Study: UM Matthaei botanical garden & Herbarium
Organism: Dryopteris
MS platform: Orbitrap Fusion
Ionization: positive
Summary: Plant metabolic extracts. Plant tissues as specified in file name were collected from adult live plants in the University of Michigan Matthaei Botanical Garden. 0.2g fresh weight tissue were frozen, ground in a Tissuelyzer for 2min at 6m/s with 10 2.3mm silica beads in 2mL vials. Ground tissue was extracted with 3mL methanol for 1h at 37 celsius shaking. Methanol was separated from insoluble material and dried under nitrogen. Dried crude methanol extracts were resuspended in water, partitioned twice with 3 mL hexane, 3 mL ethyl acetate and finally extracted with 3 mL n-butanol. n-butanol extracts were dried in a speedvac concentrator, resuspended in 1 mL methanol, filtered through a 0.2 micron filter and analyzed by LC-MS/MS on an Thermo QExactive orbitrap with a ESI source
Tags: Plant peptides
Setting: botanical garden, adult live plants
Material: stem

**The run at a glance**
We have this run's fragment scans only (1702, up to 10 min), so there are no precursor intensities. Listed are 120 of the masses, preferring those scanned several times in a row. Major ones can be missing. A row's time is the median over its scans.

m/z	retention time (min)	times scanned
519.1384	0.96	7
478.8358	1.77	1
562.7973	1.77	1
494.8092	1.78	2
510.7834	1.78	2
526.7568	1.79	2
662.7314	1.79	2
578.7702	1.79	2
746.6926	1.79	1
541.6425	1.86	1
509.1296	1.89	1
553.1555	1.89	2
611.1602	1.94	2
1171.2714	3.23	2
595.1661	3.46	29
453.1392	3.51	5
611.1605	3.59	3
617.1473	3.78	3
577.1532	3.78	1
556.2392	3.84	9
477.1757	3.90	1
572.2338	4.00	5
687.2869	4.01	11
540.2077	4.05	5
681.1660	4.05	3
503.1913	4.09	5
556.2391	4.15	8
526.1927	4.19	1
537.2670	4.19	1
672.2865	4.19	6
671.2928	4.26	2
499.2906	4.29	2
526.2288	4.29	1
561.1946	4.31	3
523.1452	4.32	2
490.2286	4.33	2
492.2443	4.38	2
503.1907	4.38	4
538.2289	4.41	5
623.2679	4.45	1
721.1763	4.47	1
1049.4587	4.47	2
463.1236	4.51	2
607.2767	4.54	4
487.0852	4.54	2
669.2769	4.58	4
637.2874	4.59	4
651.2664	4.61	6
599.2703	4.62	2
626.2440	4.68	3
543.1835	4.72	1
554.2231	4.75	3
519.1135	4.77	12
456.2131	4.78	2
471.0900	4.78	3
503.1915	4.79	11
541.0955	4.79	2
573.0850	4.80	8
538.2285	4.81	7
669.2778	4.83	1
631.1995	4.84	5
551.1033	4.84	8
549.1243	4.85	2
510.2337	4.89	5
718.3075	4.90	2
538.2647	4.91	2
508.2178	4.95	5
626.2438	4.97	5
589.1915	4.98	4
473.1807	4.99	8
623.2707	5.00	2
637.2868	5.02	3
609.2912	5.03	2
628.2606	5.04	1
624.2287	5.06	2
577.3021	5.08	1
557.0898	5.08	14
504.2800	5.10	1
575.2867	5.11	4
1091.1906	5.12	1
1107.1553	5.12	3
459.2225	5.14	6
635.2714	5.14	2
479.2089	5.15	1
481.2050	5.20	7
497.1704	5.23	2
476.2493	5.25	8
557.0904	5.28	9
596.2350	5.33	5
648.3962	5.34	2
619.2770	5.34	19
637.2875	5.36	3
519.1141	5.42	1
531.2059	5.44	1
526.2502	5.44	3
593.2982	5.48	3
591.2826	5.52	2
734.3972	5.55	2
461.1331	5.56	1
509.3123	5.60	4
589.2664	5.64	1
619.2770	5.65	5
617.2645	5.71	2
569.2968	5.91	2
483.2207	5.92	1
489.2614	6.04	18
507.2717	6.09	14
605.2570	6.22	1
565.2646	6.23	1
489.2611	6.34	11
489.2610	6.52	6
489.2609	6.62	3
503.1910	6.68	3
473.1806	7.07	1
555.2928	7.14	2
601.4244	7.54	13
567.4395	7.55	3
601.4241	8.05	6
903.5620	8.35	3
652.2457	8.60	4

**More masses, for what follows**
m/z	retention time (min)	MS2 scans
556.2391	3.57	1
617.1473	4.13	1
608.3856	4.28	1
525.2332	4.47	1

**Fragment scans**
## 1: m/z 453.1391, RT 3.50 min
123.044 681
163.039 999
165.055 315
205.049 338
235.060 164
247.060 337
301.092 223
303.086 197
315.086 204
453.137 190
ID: [M+H]+ of C21H24O11; a weak lead is Catechin 6-C-glucoside, OCC1OC(c2c(O)cc3c(c2O)CC(O)C(c2ccc(O)c(O)c2)O3)C(O)C(O)C1O or something close to it. Confidence 0.52. Likely class: Flavonoids.
Peak formulas, by exact mass:
  123.044 C7H7O2+
  163.039 C9H7O3+
  165.055 C9H9O3+
  205.049 C11H9O4+
  235.060 C12H11O5+
  247.060 C13H11O5+
  301.092 C13H17O8+ (C8H8O3 lost)
  303.086 C16H15O6+ (C5H10O5 lost)
  315.086 C17H15O6+ (C4H10O5 lost)
  453.137 precursor
Possible structures for C21H24O11 [M+H]+ (probability):
  Catechin 6-C-glucoside, OCC1OC(c2c(O)cc3c(c2O)CC(O)C(c2ccc(O)c(O)c2)O3)C(O)C(O)C1O 21%
  epicatechin 8-C-beta-D-glucopyranoside, OCC1OC(c2c(O)cc(O)c3c2OC(c2ccc(O)c(O)c2)C(O)C3)C(O)C(O)C1O 5%
  something else 74%

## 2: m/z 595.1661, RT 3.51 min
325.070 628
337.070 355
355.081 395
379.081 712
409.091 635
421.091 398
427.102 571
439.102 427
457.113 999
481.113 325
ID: [M+H]+ of Vicenin 2 (C27H30O15); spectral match. O=c1cc(-c2ccc(O)cc2)oc2c(C3OC(CO)C(O)C(O)C3O)c(O)c(C3OC(CO)C(O)C(O)C3O)c(O)c12.
Peak formulas, by exact mass:
  325.070 C18H13O6+
  337.070 C19H13O6+
  355.081 C19H15O7+
  427.102 C22H19O9+ (C5H12O6 lost)
  457.113 C23H21O10+ (C4H10O5 lost)
  481.113 C25H21O10+

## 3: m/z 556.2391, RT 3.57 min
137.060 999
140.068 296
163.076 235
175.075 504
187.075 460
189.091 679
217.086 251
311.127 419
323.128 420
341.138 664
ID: C26H34O12, [M+NH4]+, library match (level 2). SMILES COc1cc(C(O)C2COC(c3ccc(OC4OC(CO)C(O)C(O)C4O)c(OC)c3)C2CO)ccc1O No standard was run, so an isomer is possible.
Peak formulas, by exact mass:
  137.060 C8H9O2+
  163.076 C10H11O2+
  175.075 C11H11O2+
  187.075 C12H11O2+
  189.091 C12H13O2+
  217.086 C13H13O3+

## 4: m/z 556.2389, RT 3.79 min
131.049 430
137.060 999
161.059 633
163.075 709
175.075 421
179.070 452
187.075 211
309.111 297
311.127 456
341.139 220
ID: [M+NH4]+ of C26H34O12; a weak lead is COc1cc(C(OC2OC(CO)C(O)C(O)C2O)C(CO)Oc2ccc(C=CCO)cc2OC)ccc1O or something close to it. Confidence 0.53.
Peak formulas, by exact mass:
  131.049 C9H7O+
  137.060 C8H9O2+
  161.059 C10H9O2+
  163.075 C10H11O2+
  175.075 C11H11O2+
  179.070 C10H11O3+
  187.075 C12H11O2+

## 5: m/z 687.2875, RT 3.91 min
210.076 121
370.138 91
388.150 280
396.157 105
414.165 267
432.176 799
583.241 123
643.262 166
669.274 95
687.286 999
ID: Formula C35H39FN8O4S ([M+H]+), rings plus double bonds: 20. No structure assigned.
Peak formulas, by exact mass:
  643.262 C33H36FN8O3S+ (C2H4O lost)
  669.274 C35H38FN8O3S+ (H2O lost)
  687.286 precursor

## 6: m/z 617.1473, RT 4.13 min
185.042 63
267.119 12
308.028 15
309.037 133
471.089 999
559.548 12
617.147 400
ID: Kaempferol-3-O-glucoside-7-O-rhamnoside, CC1OC(Oc2cc(O)c3c(=O)c(OC4OC(CO)C(O)C(O)C4O)c(-c4ccc(O)cc4)oc3c2)C(O)C(O)C1O or a close isomer (C27H30O15, [M+Na]+). Confidence 0.95. Likely class: Flavonoids.
Peak formulas, by exact mass:
  185.042 C6H10NaO5+
  309.037 C15H10NaO6+
  471.089 C21H20NaO11+ (C6H10O4 lost)
  617.147 precursor
Possible structures for C27H30O15 [M+Na]+ (probability):
  Kaempferol-3-O-glucoside-7-O-rhamnoside, CC1OC(Oc2cc(O)c3c(=O)c(OC4OC(CO)C(O)C(O)C4O)c(-c4ccc(O)cc4)oc3c2)C(O)C(O)C1O 31%
  kaempferol 3-O-rhamnoside-7-O-glucoside, CC1OC(Oc2c(-c3ccc(O)cc3)oc3cc(OC4OC(CO)C(O)C(O)C4O)cc(O)c3c2=O)C(O)C(O)C1O 11%
  CC1OC(Oc2cc(O)cc3oc(-c4ccc(O)cc4)c(OC4OC(CO)C(O)C(O)C4O)c(=O)c23)C(O)C(O)C1O 3%
  something else 55%

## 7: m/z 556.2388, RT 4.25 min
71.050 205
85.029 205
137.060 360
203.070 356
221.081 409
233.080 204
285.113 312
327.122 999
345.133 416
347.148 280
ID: Likely formula C26H34O12 ([M+NH4]+, ion C26H38NO12+). Confidence 0.99.
Peak formulas, by exact mass:
  71.050 C4H7O+
  85.029 C4H5O2+
  137.060 C8H9O2+
  203.070 C12H11O3+
  221.081 C12H13O4+
  233.080 C13H13O4+
  285.113 C17H17O4+
  345.133 C19H21O6+
  347.148 C19H23O6+

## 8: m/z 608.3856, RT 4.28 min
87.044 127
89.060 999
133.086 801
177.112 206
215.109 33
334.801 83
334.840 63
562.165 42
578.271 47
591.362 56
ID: [M+NH4]+ of C26H54O14: HO-PEG13-OH, OCCOCCOCCOCCOCCOCCOCCOCCOCCOCCOCCOCCOCCO. Confidence 0.95. Likely class: Organooxygen compounds.
Peak formulas, by exact mass:
  87.044 C4H7O2+
  89.060 C4H9O2+ (piece *CCOCCO)
  133.086 C6H13O3+ (piece *CCOCCOCCO)
  177.112 C8H17O4+ (piece *CCOCCOCCOCCO)
  591.362 C26H55O14+ (NH3 lost)
Possible structures for C26H54O14 [M+NH4]+ (probability):
  HO-PEG13-OH, OCCOCCOCCOCCOCCOCCOCCOCCOCCOCCOCCOCCOCCO 95%
  something else 5%

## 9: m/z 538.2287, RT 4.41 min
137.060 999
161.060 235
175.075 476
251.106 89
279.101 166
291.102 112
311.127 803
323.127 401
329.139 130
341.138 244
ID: Level 3: C26H32O11 | [M+NH4]+ | Dehydrodiconiferyl alcohol 4-O-beta-D-glucopyranoside or isomer | COc1cc(C2Oc3c(OC)cc(C=CCO)cc3C2CO)ccc1OC1OC(CO)C(O)C(O)C1O. Belongs to Phenylpropanoids and polyketides > 2-arylbenzofuran flavonoids.
Peak formulas, by exact mass:
  137.060 C8H9O2+
  161.060 C10H9O2+
  175.075 C11H11O2+
  251.106 C17H15O2+
  279.101 C18H15O3+
  291.102 C19H15O3+
  311.127 C19H19O4+
  329.139 C19H21O5+
  341.138 C20H21O5+ (C6H15NO6 lost)

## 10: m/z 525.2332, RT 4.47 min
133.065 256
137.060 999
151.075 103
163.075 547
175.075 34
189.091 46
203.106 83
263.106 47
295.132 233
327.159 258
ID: [M+H]+ of C26H36O11; a weak lead is Secoisolariciresinol monoglucoside, COc1cc(CC(CO)C(COC2OC(CO)C(O)C(O)C2O)Cc2ccc(O)c(OC)c2)ccc1O or something close to it. Confidence 0.51. Likely class: Lignan glycosides.
Peak formulas, by exact mass:
  133.065 C9H9O+
  137.060 C8H9O2+
  151.075 C9H11O2+
  163.075 C10H11O2+
  189.091 C12H13O2+
  203.106 C13H15O2+
  263.106 C18H15O2+
  327.159 C20H23O4+ (C6H14O7 lost)
Possible structures for C26H36O11 [M+H]+ (probability):
  Secoisolariciresinol monoglucoside, COc1cc(CC(CO)C(COC2OC(CO)C(O)C(O)C2O)Cc2ccc(O)c(OC)c2)ccc1O 27%
  something else 73%

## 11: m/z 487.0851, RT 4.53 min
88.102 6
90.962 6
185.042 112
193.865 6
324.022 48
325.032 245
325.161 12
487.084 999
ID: [M+Na]+ of C21H20O12; a weak lead is Hyperoside, O=c1c(OC2OC(CO)C(O)C(O)C2O)c(-c2ccc(O)c(O)c2)oc2cc(O)cc(O)c12 or something close to it. Confidence 0.64. Likely class: Flavonoids.
Peak formulas, by exact mass:
  185.042 C6H10NaO5+
  325.032 C15H10NaO7+ (C6H10O5 lost)
  487.084 precursor

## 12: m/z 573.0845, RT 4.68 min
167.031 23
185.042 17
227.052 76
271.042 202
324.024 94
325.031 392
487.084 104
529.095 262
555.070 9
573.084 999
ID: Tentative: Quercetin 3-O-malonylglucoside (C24H22O15, [M+Na]+), O=C(O)CC(=O)OCC1OC(Oc2c(-c3ccc(O)c(O)c3)oc3cc(O)cc(O)c3c2=O)C(O)C(O)C1O, or a close isomer. Belongs to Flavonoids.
Peak formulas, by exact mass:
  167.031 C6H8NaO4+
  185.042 C6H10NaO5+
  227.052 C8H12NaO6+
  271.042 C9H12NaO8+
  324.024 C15H9NaO7+•
  325.031 C15H10NaO7+
  487.084 C21H20NaO12+ (C3H2O3 lost)
  529.095 C23H22NaO13+ (CO2 lost)
  573.084 precursor

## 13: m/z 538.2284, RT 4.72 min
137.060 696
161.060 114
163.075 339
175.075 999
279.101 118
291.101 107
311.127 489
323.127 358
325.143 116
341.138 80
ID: [M+NH4]+ of C26H32O11; a weak lead is COc1cc(C2Oc3c(OC)cc(C=CCO)cc3C2COC2OC(CO)C(O)C(O)C2O)ccc1O or something close to it. Confidence 0.52.
Peak formulas, by exact mass:
  137.060 C8H9O2+
  161.060 C10H9O2+
  163.075 C10H11O2+
  175.075 C11H11O2+
  279.101 C18H15O3+
  291.101 C19H15O3+
  311.127 C19H19O4+
  325.143 C20H21O4+
  341.138 C20H21O5+ (C6H15NO6 lost)

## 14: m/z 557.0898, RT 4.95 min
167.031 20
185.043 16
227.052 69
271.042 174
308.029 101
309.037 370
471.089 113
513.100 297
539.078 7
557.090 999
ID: Level 3: related to the [M+Na]+ ion of Quercetin 3-O-malonylglucoside, O=C(O)CC(=O)OCC1OC(Oc2c(-c3ccc(O)c(O)c3)oc3cc(O)cc(O)c3c2=O)C(O)C(O)C1O, with -O (-15.9949 Da). Ion C24H22NaO14+, neutral C24H22O14. Most simply one oxygen fewer (a deoxy form), position undetermined. The link is tentative.
Peak formulas, by exact mass:
  167.031 C6H8NaO4+
  185.043 C6H10NaO5+
  227.052 C8H12NaO6+
  271.042 C9H12NaO8+
  308.029 C15H9NaO6+•
  309.037 C15H10NaO6+
  471.089 C21H20NaO11+ (C3H2O3 lost)
  513.100 C23H22NaO12+ (CO2 lost)
  539.078 C24H20NaO13+ (H2O lost)
  557.090 precursor

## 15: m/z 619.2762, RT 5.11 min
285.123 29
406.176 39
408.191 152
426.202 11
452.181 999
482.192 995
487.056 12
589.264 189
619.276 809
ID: Likely formula C33H38N4O8 ([M+H]+, ion C33H39N4O8+). Confidence 0.75.
Peak formulas, by exact mass:
  408.191 C23H26N3O4+
  452.181 C24H26N3O6+ (C9H13NO2 lost)
  482.192 C25H28N3O7+ (C8H11NO lost)
  589.264 C32H37N4O7+ (CH2O lost)
  619.276 precursor

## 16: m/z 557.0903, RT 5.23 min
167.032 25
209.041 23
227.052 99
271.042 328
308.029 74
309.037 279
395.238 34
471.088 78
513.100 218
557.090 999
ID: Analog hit: Quercetin 3-O-malonylglucoside | O=C(O)CC(=O)OCC1OC(Oc2c(-c3ccc(O)c(O)c3)oc3cc(O)cc(O)c3c2=O)C(O)C(O)C1O | [M+Na]+ | delta -15.9949 | -O. That gives C24H22O14 ([M+Na]+). Treat the relationship as a lead only.
Peak formulas, by exact mass:
  167.032 C6H8NaO4+
  227.052 C8H12NaO6+
  271.042 C9H12NaO8+
  308.029 C15H9NaO6+•
  309.037 C15H10NaO6+
  471.088 C21H20NaO11+ (C3H2O3 lost)
  513.100 C23H22NaO12+ (CO2 lost)
  557.090 precursor

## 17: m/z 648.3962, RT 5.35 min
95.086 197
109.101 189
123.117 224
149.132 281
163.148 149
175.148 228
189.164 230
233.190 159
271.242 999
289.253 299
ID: [M+NH4]+ of C32H54O12; a weak lead is Lyciumoside I, C=CC(C)(CCC=C(C)CCC=C(C)CCC=C(C)COC1OC(CO)C(O)C(O)C1O)OC1OC(CO)C(O)C(O)C1O or something close to it. Confidence 0.68.
Peak formulas, by exact mass:
  95.086 C7H11+
  109.101 C8H13+
  123.117 C9H15+
  149.132 C11H17+
  163.148 C12H19+
  175.148 C13H19+
  189.164 C14H21+
  233.190 C16H25O+
  271.242 C20H31+
  289.253 C20H33O+

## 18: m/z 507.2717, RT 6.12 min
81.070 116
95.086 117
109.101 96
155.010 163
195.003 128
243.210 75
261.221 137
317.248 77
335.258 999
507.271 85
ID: Likely the lipid LPG 18:3 (C24H43O9P, [M+H]+). Confidence 0.88.
Peak formulas, by exact mass:
  81.070 C6H9+
  95.086 C7H11+
  109.101 C8H13+
  155.010 C3H8O5P+
  243.210 C18H27+
  261.221 C18H29O+
  317.248 C21H33O2+
  335.258 C21H35O3+ (C3H9O6P lost)
  507.271 precursor

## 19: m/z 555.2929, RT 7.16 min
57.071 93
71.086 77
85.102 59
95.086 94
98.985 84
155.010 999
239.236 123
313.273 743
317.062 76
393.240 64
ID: A weak lead: LPI 16:0, C25H49O12P, [M+H-H2O]+. Confidence 0.68.
Peak formulas, by exact mass:
  57.071 C4H9+
  71.086 C5H11+
  85.102 C6H13+
  95.086 C7H11+
  98.985 H4O4P+
  155.010 C3H8O5P+
  239.236 C16H31O+
  313.273 C19H37O3+
  317.062 C9H18O10P+
  393.240 C19H38O6P+ (C6H10O5 lost)

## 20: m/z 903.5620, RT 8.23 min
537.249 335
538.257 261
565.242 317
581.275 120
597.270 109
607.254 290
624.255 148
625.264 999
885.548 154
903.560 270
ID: [M+H]+ of C55H74N4O7; a weak lead is C=Cc1c(C)c2cc3nc(c4c5nc(cc6[nH]c(cc1[nH]2)c(C)c6CC)C(C)=C5C(=O)OC4(O)C(=O)OC)C(CCC(=O)OCC=C(C)CCCC(C)CCCC(C)CCCC(C)C)C3C or something close to it. Confidence 0.62.
Peak formulas, by exact mass:
  537.249 C32H33N4O4+
  565.242 C33H33N4O5+
  581.275 C34H37N4O5+
  597.270 C34H37N4O6+
  607.254 C35H35N4O6+
  624.255 C35H36N4O7+•
  625.264 C35H37N4O7+
  903.560 precursor

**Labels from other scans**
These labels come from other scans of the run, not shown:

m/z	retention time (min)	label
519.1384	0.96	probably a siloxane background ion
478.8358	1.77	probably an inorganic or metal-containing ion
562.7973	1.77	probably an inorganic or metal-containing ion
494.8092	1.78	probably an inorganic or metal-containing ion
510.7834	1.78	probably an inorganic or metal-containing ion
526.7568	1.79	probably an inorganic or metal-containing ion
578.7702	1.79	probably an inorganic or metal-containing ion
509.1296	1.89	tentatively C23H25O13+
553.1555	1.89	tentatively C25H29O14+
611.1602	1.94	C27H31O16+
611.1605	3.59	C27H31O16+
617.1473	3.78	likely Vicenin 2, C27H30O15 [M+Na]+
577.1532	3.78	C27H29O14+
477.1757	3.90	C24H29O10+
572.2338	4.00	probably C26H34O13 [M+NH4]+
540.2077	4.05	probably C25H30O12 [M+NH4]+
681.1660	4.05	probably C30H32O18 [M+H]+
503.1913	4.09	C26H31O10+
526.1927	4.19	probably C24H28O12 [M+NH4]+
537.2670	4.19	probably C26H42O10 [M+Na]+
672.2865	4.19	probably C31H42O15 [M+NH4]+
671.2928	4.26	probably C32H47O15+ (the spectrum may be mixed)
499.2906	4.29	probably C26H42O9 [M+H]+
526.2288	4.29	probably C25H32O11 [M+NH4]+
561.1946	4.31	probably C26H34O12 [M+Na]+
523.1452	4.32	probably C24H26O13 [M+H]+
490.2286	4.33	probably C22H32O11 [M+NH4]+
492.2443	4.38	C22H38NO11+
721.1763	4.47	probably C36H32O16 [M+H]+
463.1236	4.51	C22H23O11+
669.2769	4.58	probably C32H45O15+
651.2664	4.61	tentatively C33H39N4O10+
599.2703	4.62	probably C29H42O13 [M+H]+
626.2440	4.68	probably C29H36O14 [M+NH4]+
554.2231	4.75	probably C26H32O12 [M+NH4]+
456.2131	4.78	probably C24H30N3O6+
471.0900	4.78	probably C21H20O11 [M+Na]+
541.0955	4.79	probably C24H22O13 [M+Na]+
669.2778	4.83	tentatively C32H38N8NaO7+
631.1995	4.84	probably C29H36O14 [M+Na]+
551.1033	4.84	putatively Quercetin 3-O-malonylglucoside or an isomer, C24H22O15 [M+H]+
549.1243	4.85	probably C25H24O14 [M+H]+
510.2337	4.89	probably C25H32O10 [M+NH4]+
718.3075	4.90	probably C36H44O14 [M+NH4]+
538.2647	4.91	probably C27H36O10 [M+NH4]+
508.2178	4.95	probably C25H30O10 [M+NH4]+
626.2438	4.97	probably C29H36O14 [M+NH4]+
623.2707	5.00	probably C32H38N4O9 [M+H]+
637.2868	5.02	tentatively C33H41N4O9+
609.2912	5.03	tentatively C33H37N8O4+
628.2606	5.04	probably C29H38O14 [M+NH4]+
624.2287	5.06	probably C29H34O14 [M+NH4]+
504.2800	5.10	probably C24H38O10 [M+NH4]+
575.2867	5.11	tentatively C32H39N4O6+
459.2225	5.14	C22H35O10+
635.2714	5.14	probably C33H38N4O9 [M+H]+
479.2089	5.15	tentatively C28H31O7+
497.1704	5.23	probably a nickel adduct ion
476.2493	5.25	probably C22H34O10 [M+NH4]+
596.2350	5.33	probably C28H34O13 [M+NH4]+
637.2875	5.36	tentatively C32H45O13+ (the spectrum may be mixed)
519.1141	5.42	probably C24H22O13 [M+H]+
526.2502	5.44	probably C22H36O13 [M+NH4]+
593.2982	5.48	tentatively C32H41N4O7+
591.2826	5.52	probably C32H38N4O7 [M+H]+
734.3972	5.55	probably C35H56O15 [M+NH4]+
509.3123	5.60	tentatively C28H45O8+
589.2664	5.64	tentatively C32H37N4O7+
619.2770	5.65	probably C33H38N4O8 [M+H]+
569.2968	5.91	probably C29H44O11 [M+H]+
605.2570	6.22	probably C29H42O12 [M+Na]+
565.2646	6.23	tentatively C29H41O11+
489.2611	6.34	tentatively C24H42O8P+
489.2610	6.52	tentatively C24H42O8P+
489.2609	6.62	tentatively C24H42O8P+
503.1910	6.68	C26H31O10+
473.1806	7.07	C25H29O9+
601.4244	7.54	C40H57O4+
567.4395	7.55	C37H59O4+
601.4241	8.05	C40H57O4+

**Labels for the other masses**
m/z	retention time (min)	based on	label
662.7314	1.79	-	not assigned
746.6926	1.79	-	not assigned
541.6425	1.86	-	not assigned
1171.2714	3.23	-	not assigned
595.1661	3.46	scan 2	putatively Vicenin 2, C27H30O15 [M+H]+
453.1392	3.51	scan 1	tentatively Catechin 6-C-glucoside or an isomer, C21H24O11 [M+H]+
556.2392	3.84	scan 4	tentatively COc1cc(C(OC2OC(CO)C(O)C(O)C2O)C(CO)Oc2ccc(C=CCO)cc2OC)ccc1O or an isomer, C26H34O12 [M+NH4]+
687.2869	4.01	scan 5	probably C35H39FN8O4S [M+H]+
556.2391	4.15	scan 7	probably C26H34O12 [M+NH4]+
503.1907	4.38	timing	probably [M+H-H2O]+ of the molecule that gives 538.2289 (C26H32O11)
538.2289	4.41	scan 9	tentatively Dehydrodiconiferyl alcohol 4-O-beta-D-glucopyranoside or an isomer, C26H32O11 [M+NH4]+
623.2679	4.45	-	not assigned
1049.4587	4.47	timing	probably [2M+H]+ of the molecule that gives 525.2332 (tentatively Secoisolariciresinol monoglucoside or an isomer)
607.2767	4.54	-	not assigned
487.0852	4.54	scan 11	tentatively Hyperoside or an isomer, C21H20O12 [M+Na]+
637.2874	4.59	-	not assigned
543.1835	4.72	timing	probably [M+Na]+ of the molecule that gives 538.2285 (C26H32O11)
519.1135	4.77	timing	probably [M+H]+ of the molecule that gives 541.0955 (C24H22O13)
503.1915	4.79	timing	probably [M+H-H2O]+ of the molecule that gives 538.2285 (C26H32O11)
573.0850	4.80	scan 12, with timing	probably [M+Na]+ of the molecule that gives 551.1033 (putatively Quercetin 3-O-malonylglucoside or an isomer)
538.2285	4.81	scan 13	tentatively COc1cc(C2Oc3c(OC)cc(C=CCO)cc3C2COC2OC(CO)C(O)C(O)C2O)ccc1O or an isomer, C26H32O11 [M+NH4]+
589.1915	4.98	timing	probably [M+H-H2O]+ of the molecule that gives 624.2287 (C29H34O14)
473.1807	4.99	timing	probably [M+H-H2O]+ of the molecule that gives 508.2178 (C25H30O10)
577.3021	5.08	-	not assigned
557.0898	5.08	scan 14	probably C24H22O14 [M+Na]+
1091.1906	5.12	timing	probably [2M+Na]+ of the molecule that gives 557.0898 (C24H22O14)
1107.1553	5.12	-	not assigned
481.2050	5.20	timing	probably [M+Na]+ of the molecule that gives 476.2493 (C22H34O10)
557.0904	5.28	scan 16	probably C24H22O14 [M+Na]+
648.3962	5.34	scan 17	tentatively Lyciumoside I or an isomer, C32H54O12 [M+NH4]+
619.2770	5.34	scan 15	probably C33H38N4O8 [M+H]+
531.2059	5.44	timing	probably [M+Na]+ of the molecule that gives 526.2502 (C22H36O13)
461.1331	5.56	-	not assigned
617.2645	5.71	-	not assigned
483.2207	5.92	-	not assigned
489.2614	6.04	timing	probably [M+H-H2O]+ of the molecule that gives 507.2717 (likely LPG 18:3)
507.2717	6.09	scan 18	likely LPG 18:3, C24H43O9P [M+H]+
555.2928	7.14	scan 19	tentatively LPI 16:0, C25H49O12P [M+H-H2O]+
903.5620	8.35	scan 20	tentatively C=Cc1c(C)c2cc3nc(c4c5nc(cc6[nH]c(cc1[nH]2)c(C)c6CC)C(C)=C5C(=O)OC4(O)C(=O)OC)C(CCC(=O)OCC=C(C)CCCC(C)CCCC(C)CCCC(C)C)C3C or an isomer, C55H74N4O7 [M+H]+
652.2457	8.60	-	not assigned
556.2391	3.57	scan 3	putatively COc1cc(C(O)C2COC(c3ccc(OC4OC(CO)C(O)C(O)C4O)c(OC)c3)C2CO)ccc1O or an isomer, C26H34O12 [M+NH4]+
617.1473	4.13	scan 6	Kaempferol-3-O-glucoside-7-O-rhamnoside or an isomer, C27H30O15 [M+Na]+
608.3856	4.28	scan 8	HO-PEG13-OH, C26H54O14 [M+NH4]+, usually a lab contaminant
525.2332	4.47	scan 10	tentatively Secoisolariciresinol monoglucoside or an isomer, C26H36O11 [M+H]+

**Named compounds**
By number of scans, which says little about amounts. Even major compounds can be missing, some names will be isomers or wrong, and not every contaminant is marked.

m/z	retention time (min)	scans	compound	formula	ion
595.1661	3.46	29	putatively Vicenin 2	C27H30O15	[M+H]+
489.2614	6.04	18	likely LPG 18:3	C24H43O9P	probably [M+H-H2O]+
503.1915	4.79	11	tentatively COc1cc(C2Oc3c(OC)cc(C=CCO)cc3C2COC2OC(CO)C(O)C(O)C2O)ccc1O or an isomer	C26H32O11	probably [M+H-H2O]+
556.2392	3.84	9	tentatively COc1cc(C(OC2OC(CO)C(O)C(O)C2O)C(CO)Oc2ccc(C=CCO)cc2OC)ccc1O or an isomer	C26H34O12	[M+NH4]+
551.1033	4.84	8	putatively Quercetin 3-O-malonylglucoside or an isomer	C24H22O15	[M+H]+
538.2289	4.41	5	tentatively Dehydrodiconiferyl alcohol 4-O-beta-D-glucopyranoside or an isomer	C26H32O11	[M+NH4]+
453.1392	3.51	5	tentatively Catechin 6-C-glucoside or an isomer	C21H24O11	[M+H]+
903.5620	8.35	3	tentatively C=Cc1c(C)c2cc3nc(c4c5nc(cc6[nH]c(cc1[nH]2)c(C)c6CC)C(C)=C5C(=O)OC4(O)C(=O)OC)C(CCC(=O)OCC=C(C)CCCC(C)CCCC(C)CCCC(C)C)C3C or an isomer	C55H74N4O7	[M+H]+
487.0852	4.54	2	tentatively Hyperoside or an isomer	C21H20O12	[M+Na]+
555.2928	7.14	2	tentatively LPI 16:0	C25H49O12P	[M+H-H2O]+
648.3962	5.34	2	tentatively Lyciumoside I or an isomer	C32H54O12	[M+NH4]+
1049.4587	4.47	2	tentatively Secoisolariciresinol monoglucoside or an isomer	C26H36O11	probably [2M+H]+
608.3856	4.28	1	HO-PEG13-OH, usually a lab contaminant	C26H54O14	[M+NH4]+
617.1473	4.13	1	Kaempferol-3-O-glucoside-7-O-rhamnoside or an isomer	C27H30O15	[M+Na]+
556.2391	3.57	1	putatively COc1cc(C(O)C2COC(c3ccc(OC4OC(CO)C(O)C(O)C4O)c(OC)c3)C2CO)ccc1O or an isomer	C26H34O12	[M+NH4]+